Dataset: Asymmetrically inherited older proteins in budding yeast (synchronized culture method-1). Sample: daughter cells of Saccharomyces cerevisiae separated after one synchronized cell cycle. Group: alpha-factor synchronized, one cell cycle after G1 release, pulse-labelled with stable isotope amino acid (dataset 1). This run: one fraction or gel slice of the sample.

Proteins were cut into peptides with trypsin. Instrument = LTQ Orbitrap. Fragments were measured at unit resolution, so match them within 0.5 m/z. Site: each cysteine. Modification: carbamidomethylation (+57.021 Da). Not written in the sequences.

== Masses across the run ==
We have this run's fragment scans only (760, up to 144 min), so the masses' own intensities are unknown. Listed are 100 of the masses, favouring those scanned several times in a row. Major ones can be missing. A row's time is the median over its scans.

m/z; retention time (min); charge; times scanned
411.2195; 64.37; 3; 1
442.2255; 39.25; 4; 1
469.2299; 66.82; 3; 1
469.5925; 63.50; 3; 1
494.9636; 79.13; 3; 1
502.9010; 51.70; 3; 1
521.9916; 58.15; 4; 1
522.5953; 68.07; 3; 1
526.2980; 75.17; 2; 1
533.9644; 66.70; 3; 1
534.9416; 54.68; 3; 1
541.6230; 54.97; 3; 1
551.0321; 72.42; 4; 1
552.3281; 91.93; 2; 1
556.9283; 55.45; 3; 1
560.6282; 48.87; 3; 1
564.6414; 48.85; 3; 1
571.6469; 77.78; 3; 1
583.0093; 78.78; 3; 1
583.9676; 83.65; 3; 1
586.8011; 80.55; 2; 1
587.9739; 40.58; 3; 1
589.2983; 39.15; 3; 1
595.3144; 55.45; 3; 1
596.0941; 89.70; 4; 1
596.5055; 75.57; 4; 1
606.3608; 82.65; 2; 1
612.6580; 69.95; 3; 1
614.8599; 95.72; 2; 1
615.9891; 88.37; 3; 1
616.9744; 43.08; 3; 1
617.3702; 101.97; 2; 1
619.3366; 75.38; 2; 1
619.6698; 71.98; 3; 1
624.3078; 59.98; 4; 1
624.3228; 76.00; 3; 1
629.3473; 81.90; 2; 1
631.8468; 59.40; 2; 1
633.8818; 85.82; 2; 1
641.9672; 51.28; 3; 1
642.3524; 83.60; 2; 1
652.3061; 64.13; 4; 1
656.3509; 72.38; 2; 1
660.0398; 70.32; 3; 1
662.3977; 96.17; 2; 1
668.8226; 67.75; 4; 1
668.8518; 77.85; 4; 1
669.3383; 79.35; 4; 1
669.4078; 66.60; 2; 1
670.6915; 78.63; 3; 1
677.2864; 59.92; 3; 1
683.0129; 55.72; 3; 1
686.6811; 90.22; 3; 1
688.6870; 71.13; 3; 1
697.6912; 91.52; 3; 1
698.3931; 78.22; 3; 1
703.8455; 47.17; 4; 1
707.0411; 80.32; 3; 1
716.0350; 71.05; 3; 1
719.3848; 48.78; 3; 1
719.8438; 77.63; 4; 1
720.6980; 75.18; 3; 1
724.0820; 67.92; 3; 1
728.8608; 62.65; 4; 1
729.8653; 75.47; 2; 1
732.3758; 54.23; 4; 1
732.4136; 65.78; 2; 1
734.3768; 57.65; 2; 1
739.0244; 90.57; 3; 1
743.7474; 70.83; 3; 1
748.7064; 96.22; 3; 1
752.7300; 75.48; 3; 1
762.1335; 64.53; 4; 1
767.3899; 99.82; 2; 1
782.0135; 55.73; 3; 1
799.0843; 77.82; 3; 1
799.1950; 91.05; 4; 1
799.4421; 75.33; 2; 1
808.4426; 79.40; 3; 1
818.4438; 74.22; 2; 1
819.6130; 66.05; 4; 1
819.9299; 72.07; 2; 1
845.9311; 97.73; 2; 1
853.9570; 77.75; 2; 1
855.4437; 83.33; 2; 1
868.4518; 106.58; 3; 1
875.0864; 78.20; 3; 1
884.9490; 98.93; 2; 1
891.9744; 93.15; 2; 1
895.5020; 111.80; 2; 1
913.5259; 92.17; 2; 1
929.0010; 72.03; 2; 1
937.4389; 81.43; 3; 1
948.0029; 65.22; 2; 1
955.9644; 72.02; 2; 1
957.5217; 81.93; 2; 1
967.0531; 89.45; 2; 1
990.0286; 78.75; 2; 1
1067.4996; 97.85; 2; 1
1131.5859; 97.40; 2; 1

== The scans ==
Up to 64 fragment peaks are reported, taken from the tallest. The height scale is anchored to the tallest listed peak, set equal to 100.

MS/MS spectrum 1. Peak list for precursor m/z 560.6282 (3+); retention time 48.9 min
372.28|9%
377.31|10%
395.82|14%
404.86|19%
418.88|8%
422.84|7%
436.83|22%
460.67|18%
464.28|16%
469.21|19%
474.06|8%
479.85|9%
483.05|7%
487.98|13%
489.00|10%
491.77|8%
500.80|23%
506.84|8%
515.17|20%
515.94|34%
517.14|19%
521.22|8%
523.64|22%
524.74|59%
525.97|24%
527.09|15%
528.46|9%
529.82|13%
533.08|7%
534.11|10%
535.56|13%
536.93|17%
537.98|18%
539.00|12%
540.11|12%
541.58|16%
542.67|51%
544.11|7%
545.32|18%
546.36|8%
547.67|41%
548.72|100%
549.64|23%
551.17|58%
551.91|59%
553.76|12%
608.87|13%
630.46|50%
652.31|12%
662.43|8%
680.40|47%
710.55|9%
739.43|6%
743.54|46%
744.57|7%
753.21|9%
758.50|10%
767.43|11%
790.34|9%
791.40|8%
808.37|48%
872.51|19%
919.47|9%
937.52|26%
Annotation: 377.31 (y_3 +TEK), 464.28 (y_4 +S), 680.40 (y_6 +DT), 808.37 (y_7 +Q), 404.86 (y_7++), 937.52 (y_8 +E), 469.21 (y_8++), 630.46 (b_6), 743.54 (b_7 +L), 372.28 (b_7++), 872.51 (b_8 +E), 436.83 (b_8++), 500.80 (b_9++ +Q), 608.87 (b_11++ +DT), 652.31 (b_12++ +S), 767.43 (b_14++ or y_14-H2O++), 744.57 (b_7 iso1)
Candidates:
- KVTSTLLEQDTSTEK (prob. 99%)
Source protein: Proteasome subunit alpha type-3 (PRE9, P23638)

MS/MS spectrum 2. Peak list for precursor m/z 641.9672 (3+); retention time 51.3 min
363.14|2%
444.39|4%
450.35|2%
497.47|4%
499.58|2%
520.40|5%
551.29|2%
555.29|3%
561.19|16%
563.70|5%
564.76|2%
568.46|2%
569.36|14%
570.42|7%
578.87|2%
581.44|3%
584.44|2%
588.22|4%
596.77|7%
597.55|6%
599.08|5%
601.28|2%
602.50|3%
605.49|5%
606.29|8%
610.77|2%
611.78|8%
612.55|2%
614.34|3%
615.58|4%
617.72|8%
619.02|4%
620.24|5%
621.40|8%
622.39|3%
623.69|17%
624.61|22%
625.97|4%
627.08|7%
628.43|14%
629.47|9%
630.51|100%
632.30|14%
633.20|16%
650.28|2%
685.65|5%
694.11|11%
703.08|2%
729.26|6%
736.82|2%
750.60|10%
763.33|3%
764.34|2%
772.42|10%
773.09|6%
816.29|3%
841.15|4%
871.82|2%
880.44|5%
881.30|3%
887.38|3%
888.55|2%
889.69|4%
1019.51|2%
Annotation: 520.40 (y_4), 887.38 (y_7 +HDD), 772.42 (y_13++), 561.19 (y_14+++ +H), 555.29 (b_5), 363.14 (b_3-H2O), 650.28 (b_6-H2O), 750.60 (b_13-H2O++ or y_6), 888.55 (y_7 iso1)
Candidates:
- ENHSSIIQQHDDIMEK (prob. 99%)
Source protein: Protein MLP1 (MLP1, Q02455)

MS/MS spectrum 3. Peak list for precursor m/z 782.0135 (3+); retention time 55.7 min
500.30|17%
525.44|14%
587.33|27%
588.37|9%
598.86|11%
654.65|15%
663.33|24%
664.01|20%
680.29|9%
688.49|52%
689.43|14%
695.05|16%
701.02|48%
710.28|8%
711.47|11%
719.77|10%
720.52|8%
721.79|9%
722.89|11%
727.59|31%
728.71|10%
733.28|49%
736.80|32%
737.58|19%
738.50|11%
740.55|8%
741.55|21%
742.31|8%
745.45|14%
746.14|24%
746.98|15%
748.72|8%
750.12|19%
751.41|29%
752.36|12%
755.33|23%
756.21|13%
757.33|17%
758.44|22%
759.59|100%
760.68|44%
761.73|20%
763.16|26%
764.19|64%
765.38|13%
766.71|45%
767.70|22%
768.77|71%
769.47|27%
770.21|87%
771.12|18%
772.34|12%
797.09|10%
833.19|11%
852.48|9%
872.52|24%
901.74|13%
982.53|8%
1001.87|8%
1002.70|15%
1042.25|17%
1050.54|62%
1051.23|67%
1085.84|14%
Annotation: 500.30 (y_4), 587.33 (y_5 +S), 688.49 (y_6 +T), 759.59 (y_7 +A), 872.52 (y_8 +I), 833.19 (y_15++), 901.74 (y_16++ +H), 1050.54 (y_19++ +PNS), 701.02 (y_19+++), 733.28 (y_20+++ +P), 680.29 (b_6), 852.48 (b_8 +GD), 598.86 (b_11++ +NDD), 736.80 (b_13++ +EF), 1085.84 (b_20++), 663.33 (b_12++ or b_6-NH3), 588.37 (y_5 iso1), 689.43 (y_6 iso1), 760.68 (y_7 iso1)
Candidates:
- FPPNSHGDNDDEFIATSSTHR (prob. 99%)
Source protein: Protein SSD1 (SSD1, P24276)

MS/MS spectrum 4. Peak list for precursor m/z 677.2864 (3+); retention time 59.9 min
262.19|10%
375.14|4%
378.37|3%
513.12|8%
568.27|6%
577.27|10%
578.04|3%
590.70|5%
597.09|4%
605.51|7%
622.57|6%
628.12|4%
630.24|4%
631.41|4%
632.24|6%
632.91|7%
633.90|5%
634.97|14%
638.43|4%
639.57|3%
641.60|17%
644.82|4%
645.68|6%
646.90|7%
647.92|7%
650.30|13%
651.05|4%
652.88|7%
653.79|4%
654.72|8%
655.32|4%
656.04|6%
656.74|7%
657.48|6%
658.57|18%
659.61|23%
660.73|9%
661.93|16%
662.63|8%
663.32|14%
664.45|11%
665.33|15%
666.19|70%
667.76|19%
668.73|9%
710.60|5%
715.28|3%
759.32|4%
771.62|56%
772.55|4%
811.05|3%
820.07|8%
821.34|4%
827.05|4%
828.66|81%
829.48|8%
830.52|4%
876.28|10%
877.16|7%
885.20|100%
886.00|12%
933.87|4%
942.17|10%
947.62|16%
Annotation: 759.32 (y_6), 513.12 (y_9++ +GHA), 577.27 (y_10++ +E), 634.97 (y_11++ +D), 771.62 (y_13++ +WS), 828.66 (y_14++ +N), 885.20 (y_15++ +L), 942.17 (y_16++ +N), 262.19 (b_2 +FN), 375.14 (b_3 +L)
Candidates:
- FNLNWSDEGHAHEDCAK (prob. 99%)
Source protein: LOG family protein YJL055W (YJL055W, P47044)

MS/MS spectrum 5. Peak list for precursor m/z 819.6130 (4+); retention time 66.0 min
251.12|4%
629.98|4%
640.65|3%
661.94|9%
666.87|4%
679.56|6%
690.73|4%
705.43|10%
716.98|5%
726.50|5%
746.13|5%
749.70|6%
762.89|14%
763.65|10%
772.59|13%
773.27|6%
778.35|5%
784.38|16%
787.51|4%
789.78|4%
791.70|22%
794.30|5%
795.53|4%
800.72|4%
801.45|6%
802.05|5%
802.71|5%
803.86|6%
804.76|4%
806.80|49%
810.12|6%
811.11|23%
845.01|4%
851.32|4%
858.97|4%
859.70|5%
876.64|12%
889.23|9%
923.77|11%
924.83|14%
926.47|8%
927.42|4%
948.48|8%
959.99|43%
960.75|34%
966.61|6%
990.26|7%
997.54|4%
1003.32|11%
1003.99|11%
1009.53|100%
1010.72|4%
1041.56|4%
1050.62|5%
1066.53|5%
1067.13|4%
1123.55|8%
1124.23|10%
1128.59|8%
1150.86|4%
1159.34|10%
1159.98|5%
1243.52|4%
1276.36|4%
Annotation: 726.50 (y_6), 926.47 (y_8 +LS), 1041.56 (y_9 +D), 1128.59 (y_10 +S), 1243.52 (y_11 +D), 762.89 (y_14++ +SGH), 889.23 (y_16++ +HD), 924.83 (y_17++ +A), 959.99 (y_18++ +A), 1009.53 (y_19++ +V), 1066.53 (y_20++ +N), 1123.55 (y_21++ +N), 1159.34 (y_22++ +A), 1276.36 (y_24++ +SF), 923.77 (y_26+++ +GC), 251.12 (b_2 +LH), 876.64 (b_17++), 1003.32 (y_29-H2O+++), 794.30 (b_8-H2O), 784.38 (a_8 or b_23+++), 927.42 (y_8 iso1)
Candidates:
- LHGAEGCSFANNVAAHDSGHDSDLSYESLSK (prob. 99%)
Source protein: Alpha-1,2-mannosyltransferase MNN5 (MNN5, P46982)

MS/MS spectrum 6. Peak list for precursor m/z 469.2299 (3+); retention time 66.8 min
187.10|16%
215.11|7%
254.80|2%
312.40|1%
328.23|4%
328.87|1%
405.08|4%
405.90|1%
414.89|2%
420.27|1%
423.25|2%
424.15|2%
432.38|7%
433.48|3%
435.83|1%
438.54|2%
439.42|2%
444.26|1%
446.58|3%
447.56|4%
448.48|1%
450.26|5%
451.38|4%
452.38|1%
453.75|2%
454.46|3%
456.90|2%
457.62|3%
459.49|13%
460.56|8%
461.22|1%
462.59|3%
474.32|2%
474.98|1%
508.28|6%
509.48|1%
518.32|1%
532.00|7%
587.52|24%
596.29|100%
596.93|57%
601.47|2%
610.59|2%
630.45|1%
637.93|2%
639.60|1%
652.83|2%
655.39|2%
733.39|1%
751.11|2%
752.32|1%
Annotation: 508.28 (y_4), 254.80 (y_4++), 328.23 (y_5++ +F), 532.00 (y_8++ +DYE), 596.29 (y_9++ +E), 215.11 (b_2 +TI), 459.49 (b_4 +ED), 587.52 (y_9-H2O++), 187.10 (a_2), 509.48 (y_4 iso1)
Candidates:
- TIEDYEFPVHR (prob. 99%)
Source protein: Nicotinamide/nicotinic acid mononucleotide adenylyltransferase 2 (NMA2, P53204)

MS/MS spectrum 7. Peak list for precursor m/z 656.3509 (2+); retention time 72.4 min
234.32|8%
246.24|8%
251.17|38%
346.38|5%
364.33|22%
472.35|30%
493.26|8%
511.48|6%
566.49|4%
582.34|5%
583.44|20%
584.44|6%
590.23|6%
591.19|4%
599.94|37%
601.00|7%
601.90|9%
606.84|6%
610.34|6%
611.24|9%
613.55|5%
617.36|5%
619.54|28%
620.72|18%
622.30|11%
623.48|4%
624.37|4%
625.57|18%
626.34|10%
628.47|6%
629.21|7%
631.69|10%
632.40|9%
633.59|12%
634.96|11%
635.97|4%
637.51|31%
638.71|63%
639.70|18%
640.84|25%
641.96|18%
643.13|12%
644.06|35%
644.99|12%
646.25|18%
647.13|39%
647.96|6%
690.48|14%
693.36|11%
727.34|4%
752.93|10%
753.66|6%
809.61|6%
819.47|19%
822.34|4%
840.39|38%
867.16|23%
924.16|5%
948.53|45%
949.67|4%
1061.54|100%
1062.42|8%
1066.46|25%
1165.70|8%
Annotation: 246.24 (y_2 +VK), 472.35 (y_4 +PE), 619.54 (y_5 +F), 690.48 (y_6 +A), 819.47 (y_7 +E), 948.53 (y_8 +E), 1061.54 (y_9 +L), 599.94 (y_10++ +H), 251.17 (b_2 +LH), 364.33 (b_3 +L), 493.26 (b_4 +E), 622.30 (b_5 +E), 693.36 (b_6 +A), 840.39 (b_7 +F), 1066.46 (b_9 +PE), 1165.70 (b_10 +V), 583.44 (b_10++), 647.13 (parent-H2O++), 623.48 (b_5 iso1), 949.67 (y_8 iso1), 1062.42 (y_9 iso1)
Candidates:
- LHLEEAFPEVK (prob. 99%)
Source protein: Adenine phosphoribosyltransferase 1 (APT1, P49435)

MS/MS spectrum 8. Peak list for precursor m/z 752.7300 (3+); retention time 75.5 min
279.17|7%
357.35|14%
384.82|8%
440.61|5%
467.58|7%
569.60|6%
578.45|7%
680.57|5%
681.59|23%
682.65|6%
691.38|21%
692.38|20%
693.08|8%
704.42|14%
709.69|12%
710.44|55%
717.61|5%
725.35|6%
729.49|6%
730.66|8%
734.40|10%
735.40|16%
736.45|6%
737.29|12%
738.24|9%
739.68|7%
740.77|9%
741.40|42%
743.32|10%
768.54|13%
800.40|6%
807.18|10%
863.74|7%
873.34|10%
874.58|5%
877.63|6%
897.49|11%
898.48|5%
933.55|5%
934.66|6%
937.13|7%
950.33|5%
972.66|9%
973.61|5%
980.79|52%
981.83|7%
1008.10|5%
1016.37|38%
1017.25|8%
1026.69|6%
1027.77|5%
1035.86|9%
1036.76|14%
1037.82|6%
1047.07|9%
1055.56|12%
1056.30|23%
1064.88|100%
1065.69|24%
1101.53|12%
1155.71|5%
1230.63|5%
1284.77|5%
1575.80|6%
Annotation: 357.35 (y_3 +PLK), 681.59 (y_6 +PVK), 768.54 (y_7 +S), 384.82 (y_7++), 897.49 (y_8 +E), 1026.69 (y_9 +E), 1155.71 (y_10 +E), 578.45 (y_10++), 1284.77 (y_11 +E), 807.18 (y_14++ +NDV), 863.74 (y_15++ +L), 937.13 (y_16++ +F), 980.79 (y_17++ +S), 1016.37 (y_18++ +A), 1064.88 (y_19++ +P), 710.44 (y_19+++), 873.34 (b_8), 972.66 (b_9 +V), 1101.53 (b_10 +E), 1230.63 (b_11 +E), 680.57 (b_12++ +E), 1575.80 (b_14 +ES), 279.17 (b_3-H2O), 877.63 (b_16-H2O++), 1055.56 (b_19++ or y_19-H2O++), 682.65 (y_6 iso1), 898.48 (y_8 iso1), 973.61 (b_9 iso1), 1027.77 (y_9 iso1)
Candidates:
- KPASFLNDVEEEESPVKPLK (prob. 99%)
Source protein: Protein SPA2 (SPA2, P23201)

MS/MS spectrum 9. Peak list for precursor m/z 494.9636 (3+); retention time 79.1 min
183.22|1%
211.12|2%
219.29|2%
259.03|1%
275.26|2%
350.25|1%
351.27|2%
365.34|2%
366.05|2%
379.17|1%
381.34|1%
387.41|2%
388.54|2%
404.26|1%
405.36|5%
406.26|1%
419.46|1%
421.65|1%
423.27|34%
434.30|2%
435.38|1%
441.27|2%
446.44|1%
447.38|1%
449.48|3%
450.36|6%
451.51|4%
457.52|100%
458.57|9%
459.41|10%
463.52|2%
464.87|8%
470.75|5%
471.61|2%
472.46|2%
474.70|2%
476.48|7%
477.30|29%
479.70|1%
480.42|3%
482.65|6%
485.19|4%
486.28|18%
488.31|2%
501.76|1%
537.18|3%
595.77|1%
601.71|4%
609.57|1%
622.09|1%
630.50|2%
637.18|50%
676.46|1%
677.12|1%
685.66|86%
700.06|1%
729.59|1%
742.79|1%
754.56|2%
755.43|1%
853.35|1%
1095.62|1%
Annotation: 275.26 (y_2 +KK), 630.50 (y_5 +ELL), 365.34 (y_6++ +V), 480.42 (y_8++ +TE), 537.18 (y_9++ +I), 601.71 (y_10++ +E), 637.18 (y_11++ +A), 685.66 (y_12++ +P), 457.52 (y_12+++), 211.12 (b_2 +LP), 754.56 (b_7), 755.43 (b_7 iso1)
Candidates:
- LPAEITEVELLKK (prob. 99%)
Source protein: C-1-tetrahydrofolate synthase, mitochondrial (MIS1, P09440)

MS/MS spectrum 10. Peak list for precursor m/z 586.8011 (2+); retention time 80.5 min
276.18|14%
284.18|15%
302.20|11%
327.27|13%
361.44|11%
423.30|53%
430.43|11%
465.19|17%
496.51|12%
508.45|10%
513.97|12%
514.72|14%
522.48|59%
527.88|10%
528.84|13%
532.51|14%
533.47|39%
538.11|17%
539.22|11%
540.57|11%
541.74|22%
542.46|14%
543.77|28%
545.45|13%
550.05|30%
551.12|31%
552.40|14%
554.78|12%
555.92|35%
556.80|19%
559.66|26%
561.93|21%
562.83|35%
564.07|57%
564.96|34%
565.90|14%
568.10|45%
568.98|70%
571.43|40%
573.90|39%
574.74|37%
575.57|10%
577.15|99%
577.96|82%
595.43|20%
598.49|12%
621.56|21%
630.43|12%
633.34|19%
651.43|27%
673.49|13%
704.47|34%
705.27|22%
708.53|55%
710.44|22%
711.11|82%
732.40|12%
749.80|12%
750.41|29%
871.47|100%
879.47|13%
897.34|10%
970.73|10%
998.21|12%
Annotation: 276.18 (y_2 +TR), 423.30 (y_3 +F), 522.48 (y_4 +V), 621.56 (y_5 +V), 708.53 (y_6 +S), 871.47 (y_7 +Y), 970.73 (y_8 +V), 302.20 (b_3 +DSV), 465.19 (b_4 +Y), 552.40 (b_5 +S), 651.43 (b_6 +V), 750.41 (b_7 +V), 897.34 (b_8 +F), 284.18 (b_3-H2O), 633.34 (b_6-H2O), 732.40 (b_7-H2O), 879.47 (b_8-H2O)
Candidates:
- DSVYSVVFTR (prob. 99%)
Source protein: General transcriptional corepressor TUP1 (TUP1, P16649)

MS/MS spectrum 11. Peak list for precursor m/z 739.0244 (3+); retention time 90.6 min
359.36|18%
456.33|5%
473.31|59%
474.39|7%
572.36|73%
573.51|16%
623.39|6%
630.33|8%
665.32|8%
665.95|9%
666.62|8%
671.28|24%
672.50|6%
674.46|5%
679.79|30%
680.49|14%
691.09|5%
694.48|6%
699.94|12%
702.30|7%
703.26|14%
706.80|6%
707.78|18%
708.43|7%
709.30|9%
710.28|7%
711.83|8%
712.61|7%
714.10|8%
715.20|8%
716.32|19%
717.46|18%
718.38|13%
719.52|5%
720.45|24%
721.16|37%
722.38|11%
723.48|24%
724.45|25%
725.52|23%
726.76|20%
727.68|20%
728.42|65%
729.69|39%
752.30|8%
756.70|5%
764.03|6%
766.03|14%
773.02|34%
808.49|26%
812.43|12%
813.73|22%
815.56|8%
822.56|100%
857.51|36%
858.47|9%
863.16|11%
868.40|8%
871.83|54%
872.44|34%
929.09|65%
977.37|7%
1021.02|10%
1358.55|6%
Annotation: 359.36 (y_3 +PSR), 473.31 (y_4 +N), 572.36 (y_5 +V), 728.42 (y_7 +GV), 857.51 (y_8 +E), 674.46 (y_12++), 868.40 (b_7), 630.33 (b_10++ +FDE), 1358.55 (b_11 +V), 679.79 (b_11++), 773.02 (b_13++ +EG), 822.56 (b_14++ +V), 871.83 (b_15++ +V), 929.09 (b_16++ +N), 977.37 (b_17++ +P), 1021.02 (b_18++ +S), 456.33 (y_4-NH3), 752.30 (b_6-NH3), 764.03 (b_13-H2O++), 863.16 (b_15-H2O++), 474.39 (y_4 iso1), 573.51 (y_5 iso1), 858.47 (y_8 iso1)
Candidates:
- ICNHPFVFDEVEGVVNPSR (prob. 99%)
Source protein: Nuclear protein STH1/NPS1 (STH1, P32597)

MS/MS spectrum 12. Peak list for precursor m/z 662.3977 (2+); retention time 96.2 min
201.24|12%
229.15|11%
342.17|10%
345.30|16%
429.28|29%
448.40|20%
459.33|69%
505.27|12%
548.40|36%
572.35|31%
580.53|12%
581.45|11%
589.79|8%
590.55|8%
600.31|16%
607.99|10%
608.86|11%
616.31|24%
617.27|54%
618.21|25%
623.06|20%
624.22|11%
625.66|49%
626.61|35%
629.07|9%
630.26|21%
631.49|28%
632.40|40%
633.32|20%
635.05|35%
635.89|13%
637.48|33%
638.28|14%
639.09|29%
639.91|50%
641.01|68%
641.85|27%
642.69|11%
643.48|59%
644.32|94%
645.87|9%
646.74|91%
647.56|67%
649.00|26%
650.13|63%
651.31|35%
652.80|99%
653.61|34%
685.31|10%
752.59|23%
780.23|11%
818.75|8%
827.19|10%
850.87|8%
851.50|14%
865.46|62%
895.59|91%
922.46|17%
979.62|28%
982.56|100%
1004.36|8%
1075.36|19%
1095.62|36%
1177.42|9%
Annotation: 345.30 (y_3 +PTK), 459.33 (y_4 +N), 572.35 (y_5 +L), 685.31 (y_6 +L), 895.59 (y_8 +PL), 448.40 (y_8++), 982.56 (y_9 +S), 1095.62 (y_10 +I), 548.40 (y_10++), 229.15 (b_2 +DI), 342.17 (b_3 +I), 429.28 (b_4 +S), 752.59 (b_7 +PLL), 865.46 (b_8 +L), 979.62 (b_9 +N), 201.24 (a_2)
Candidates:
- DIISPLLLNPTK (prob. 99%)
Source protein: ISWI chromatin-remodeling complex ATPase ISW1 (ISW1, P38144)

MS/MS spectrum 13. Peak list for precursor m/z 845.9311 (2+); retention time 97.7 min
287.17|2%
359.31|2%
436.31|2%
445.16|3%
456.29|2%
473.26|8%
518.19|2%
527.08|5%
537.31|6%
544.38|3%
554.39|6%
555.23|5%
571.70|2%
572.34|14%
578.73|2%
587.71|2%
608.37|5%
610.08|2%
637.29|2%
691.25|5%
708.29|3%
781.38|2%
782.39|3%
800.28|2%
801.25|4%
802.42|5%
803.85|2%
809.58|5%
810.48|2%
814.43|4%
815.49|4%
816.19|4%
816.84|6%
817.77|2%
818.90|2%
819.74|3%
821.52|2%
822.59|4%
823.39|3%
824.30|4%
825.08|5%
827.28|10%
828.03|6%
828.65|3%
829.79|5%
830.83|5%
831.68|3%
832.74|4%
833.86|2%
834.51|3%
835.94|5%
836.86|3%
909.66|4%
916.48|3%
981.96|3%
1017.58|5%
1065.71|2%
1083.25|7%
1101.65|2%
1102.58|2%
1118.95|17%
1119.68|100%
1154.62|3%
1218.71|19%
Annotation: 436.31 (y_3 +FNR), 537.31 (y_4 +T), 608.37 (y_5 +A), 822.59 (y_7 +TI), 909.66 (y_8 +S), 1119.68 (y_10 +PI), 1218.71 (y_11 +V), 287.17 (b_3 +NDG), 473.26 (b_4 +W), 572.34 (b_5 +V), 782.39 (b_7 +PI), 1154.62 (b_11), 1101.65 (y_10-H2O), 456.29 (b_4-NH3), 554.39 (b_5-H2O), 445.16 (a_4), 544.38 (a_5)
Candidates:
- NDGWVPISTIATFNR (prob. 99%)
Source protein: La protein homolog (LHP1, P33399)

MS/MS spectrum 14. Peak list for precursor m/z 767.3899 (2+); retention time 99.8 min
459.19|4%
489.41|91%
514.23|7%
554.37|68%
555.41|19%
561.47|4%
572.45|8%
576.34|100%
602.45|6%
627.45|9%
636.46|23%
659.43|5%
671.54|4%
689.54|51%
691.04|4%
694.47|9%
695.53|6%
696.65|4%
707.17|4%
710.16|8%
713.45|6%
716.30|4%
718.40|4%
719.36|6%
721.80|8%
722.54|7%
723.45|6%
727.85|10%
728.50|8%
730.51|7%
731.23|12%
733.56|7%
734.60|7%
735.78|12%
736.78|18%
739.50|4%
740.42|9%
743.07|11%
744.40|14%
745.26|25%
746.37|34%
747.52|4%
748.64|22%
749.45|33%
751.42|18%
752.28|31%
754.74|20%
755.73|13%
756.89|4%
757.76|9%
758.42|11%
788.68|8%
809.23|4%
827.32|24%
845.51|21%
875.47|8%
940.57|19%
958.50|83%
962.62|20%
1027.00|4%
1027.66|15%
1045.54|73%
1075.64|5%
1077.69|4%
Annotation: 489.41 (y_4), 576.34 (y_5 +S), 689.54 (y_6 +L), 788.68 (y_7 +V), 875.47 (y_8 +S), 962.62 (y_9 +S), 1075.64 (y_10 +I), 636.46 (y_12++ +PV), 710.16 (y_13++ +F), 459.19 (b_4), 572.45 (b_5 +I), 659.43 (b_6 +S), 746.37 (b_7 +S), 845.51 (b_8 +V), 958.50 (b_9 +L), 1045.54 (b_10 +S), 554.37 (b_5-H2O), 728.50 (b_7-H2O), 940.57 (b_9-H2O), 1027.66 (b_10-H2O), 718.40 (a_7), 758.42 (parent-H2O++), 555.41 (b_5-H2O iso1), 747.52 (b_7 iso1)
Candidates:
- DFPVISSVLSPCGR (prob. 99%)
Source protein: Eukaryotic translation initiation factor 2A (YGR054W, P53235)

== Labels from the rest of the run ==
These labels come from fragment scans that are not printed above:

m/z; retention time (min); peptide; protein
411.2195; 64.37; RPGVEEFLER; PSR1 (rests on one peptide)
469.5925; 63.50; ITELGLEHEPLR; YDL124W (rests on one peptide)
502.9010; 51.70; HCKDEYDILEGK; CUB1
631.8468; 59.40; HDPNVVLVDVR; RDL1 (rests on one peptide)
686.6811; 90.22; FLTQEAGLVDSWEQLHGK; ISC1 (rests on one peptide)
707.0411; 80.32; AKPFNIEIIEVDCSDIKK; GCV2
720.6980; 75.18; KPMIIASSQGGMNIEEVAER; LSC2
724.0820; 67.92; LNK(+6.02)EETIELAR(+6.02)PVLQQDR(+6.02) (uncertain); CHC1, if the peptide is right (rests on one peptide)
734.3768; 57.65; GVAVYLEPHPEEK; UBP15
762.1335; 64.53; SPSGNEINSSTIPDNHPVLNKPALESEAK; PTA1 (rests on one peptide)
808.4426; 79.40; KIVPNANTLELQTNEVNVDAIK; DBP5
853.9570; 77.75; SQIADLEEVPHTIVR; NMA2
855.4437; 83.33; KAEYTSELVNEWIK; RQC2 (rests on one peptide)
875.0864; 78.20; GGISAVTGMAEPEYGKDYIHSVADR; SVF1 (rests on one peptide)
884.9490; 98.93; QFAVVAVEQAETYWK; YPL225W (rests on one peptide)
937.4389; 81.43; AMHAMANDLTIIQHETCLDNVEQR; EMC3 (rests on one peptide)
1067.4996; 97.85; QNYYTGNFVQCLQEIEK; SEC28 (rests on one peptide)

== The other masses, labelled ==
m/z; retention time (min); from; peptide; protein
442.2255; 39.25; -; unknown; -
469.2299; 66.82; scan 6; TIEDYEFPVHR; NMA2
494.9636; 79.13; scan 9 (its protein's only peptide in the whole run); LPAEITEVELLKK; MIS1 (rests on one peptide)
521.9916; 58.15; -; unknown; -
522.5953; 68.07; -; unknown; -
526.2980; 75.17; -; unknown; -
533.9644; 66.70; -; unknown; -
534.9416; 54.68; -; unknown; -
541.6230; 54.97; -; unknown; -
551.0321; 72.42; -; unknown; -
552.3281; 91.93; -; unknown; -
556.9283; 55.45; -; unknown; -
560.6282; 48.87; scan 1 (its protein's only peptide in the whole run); KVTSTLLEQDTSTEK; PRE9 (rests on one peptide)
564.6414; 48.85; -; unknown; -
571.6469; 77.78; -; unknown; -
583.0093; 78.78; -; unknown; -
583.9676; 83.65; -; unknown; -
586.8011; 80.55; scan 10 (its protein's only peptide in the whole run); DSVYSVVFTR; TUP1 (rests on one peptide)
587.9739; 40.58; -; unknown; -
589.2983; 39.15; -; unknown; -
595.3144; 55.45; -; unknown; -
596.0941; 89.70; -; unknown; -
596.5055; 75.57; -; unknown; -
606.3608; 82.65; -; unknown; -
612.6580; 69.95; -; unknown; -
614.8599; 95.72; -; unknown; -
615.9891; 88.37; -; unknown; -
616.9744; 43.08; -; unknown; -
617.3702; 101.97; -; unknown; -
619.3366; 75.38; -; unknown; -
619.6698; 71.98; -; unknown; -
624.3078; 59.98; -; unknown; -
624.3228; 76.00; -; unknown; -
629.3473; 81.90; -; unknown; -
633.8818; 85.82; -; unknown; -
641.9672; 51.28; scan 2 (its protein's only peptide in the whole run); ENHSSIIQQHDDIMEK; MLP1 (rests on one peptide)
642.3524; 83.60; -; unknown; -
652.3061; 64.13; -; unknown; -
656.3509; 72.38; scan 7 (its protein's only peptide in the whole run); LHLEEAFPEVK; APT1 (rests on one peptide)
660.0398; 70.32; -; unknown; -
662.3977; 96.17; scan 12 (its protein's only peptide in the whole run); DIISPLLLNPTK; ISW1 (rests on one peptide)
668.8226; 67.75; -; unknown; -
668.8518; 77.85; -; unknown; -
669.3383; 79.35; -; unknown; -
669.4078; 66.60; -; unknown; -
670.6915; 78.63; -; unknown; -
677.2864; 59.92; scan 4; FNLNWSDEGHAHEDCAK; YJL055W
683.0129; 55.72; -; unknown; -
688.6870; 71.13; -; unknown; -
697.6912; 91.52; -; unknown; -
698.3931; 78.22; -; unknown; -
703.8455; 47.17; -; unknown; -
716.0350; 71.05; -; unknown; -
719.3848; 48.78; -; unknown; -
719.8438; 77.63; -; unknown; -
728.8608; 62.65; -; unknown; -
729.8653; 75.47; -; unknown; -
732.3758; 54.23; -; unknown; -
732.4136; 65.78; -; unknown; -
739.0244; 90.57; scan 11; ICNHPFVFDEVEGVVNPSR; STH1
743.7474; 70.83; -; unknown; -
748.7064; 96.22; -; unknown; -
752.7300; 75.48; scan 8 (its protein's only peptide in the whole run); KPASFLNDVEEEESPVKPLK; SPA2 (rests on one peptide)
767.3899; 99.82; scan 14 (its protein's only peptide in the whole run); DFPVISSVLSPCGR; YGR054W (rests on one peptide)
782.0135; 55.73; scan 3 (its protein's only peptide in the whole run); FPPNSHGDNDDEFIATSSTHR; SSD1 (rests on one peptide)
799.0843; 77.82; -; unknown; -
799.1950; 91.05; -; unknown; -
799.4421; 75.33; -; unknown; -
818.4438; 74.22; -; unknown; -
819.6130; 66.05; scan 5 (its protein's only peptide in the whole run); LHGAEGCSFANNVAAHDSGHDSDLSYESLSK; MNN5 (rests on one peptide)
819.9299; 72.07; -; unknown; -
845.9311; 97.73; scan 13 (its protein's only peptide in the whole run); NDGWVPISTIATFNR; LHP1 (rests on one peptide)
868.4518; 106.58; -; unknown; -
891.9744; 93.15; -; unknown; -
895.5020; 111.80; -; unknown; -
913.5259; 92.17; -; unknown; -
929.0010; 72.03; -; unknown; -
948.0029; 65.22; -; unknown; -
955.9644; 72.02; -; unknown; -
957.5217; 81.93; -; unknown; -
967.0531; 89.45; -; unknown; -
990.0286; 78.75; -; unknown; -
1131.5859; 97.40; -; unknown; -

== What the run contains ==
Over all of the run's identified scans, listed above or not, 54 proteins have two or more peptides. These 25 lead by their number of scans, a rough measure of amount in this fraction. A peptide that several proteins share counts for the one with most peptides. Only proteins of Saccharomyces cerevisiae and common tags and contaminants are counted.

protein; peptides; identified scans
Elongation factor 1-alpha (TEF1, P02994); 2; 37
Glyceraldehyde-3-phosphate dehydrogenase 3 (TDH3, P00359); 4; 13
Elongation factor 2 (EFT1, P32324); 6; 10
Fatty acid synthase subunit alpha (FAS2, P19097); 4; 7
Adenosylhomocysteinase (SAH1, P39954); 4; 7
Keratin, type I cytoskeletal 9 (KRT9, P35527, Homo sapiens), a common contaminant; 4; 7
Elongation factor 3A (YEF3, P16521); 3; 6
Heat shock protein homolog SSE1 (SSE1, P32589); 2; 5
Alanine--tRNA ligase, mitochondrial (ALA1, P40825); 2; 5
SEC14 cytosolic factor (SEC14, P24280); 2; 5
Small ribosomal subunit protein uS8A (RPS22A, P0C0W1) (or a close relative); 3; 4
Nuclear migration protein NUM1 (NUM1, Q00402); 3; 4
Pyruvate decarboxylase isozyme 1 (PDC1, P06169); 3; 4
Phosphoglycerate kinase (PGK1, P00560); 2; 4
Small ribosomal subunit protein eS1B (RPS1B, P23248); 3; 3
Pyruvate kinase 1 (CDC19, P00549); 3; 3
Enolase 2 (ENO2, P00925); 3; 3
Ketol-acid reductoisomerase, mitochondrial (ILV5, P06168); 3; 3
Nicotinamide/nicotinic acid mononucleotide adenylyltransferase 2 (NMA2, P53204); 2; 3
Hexokinase-1 (HXK1, P04806); 2; 3
rRNA 2'-O-methyltransferase fibrillarin (NOP1, P15646); 2; 3
Large ribosomal subunit protein uL11A (RPL12A, P0CX53); 2; 3
DNA-directed RNA polymerase I subunit RPA135 (RPA135, P22138); 2; 3
Magnesium-activated aldehyde dehydrogenase, cytosolic (ALD6, P54115); 2; 3
E3 ubiquitin-protein ligase BRE1 (BRE1, Q07457); 2; 3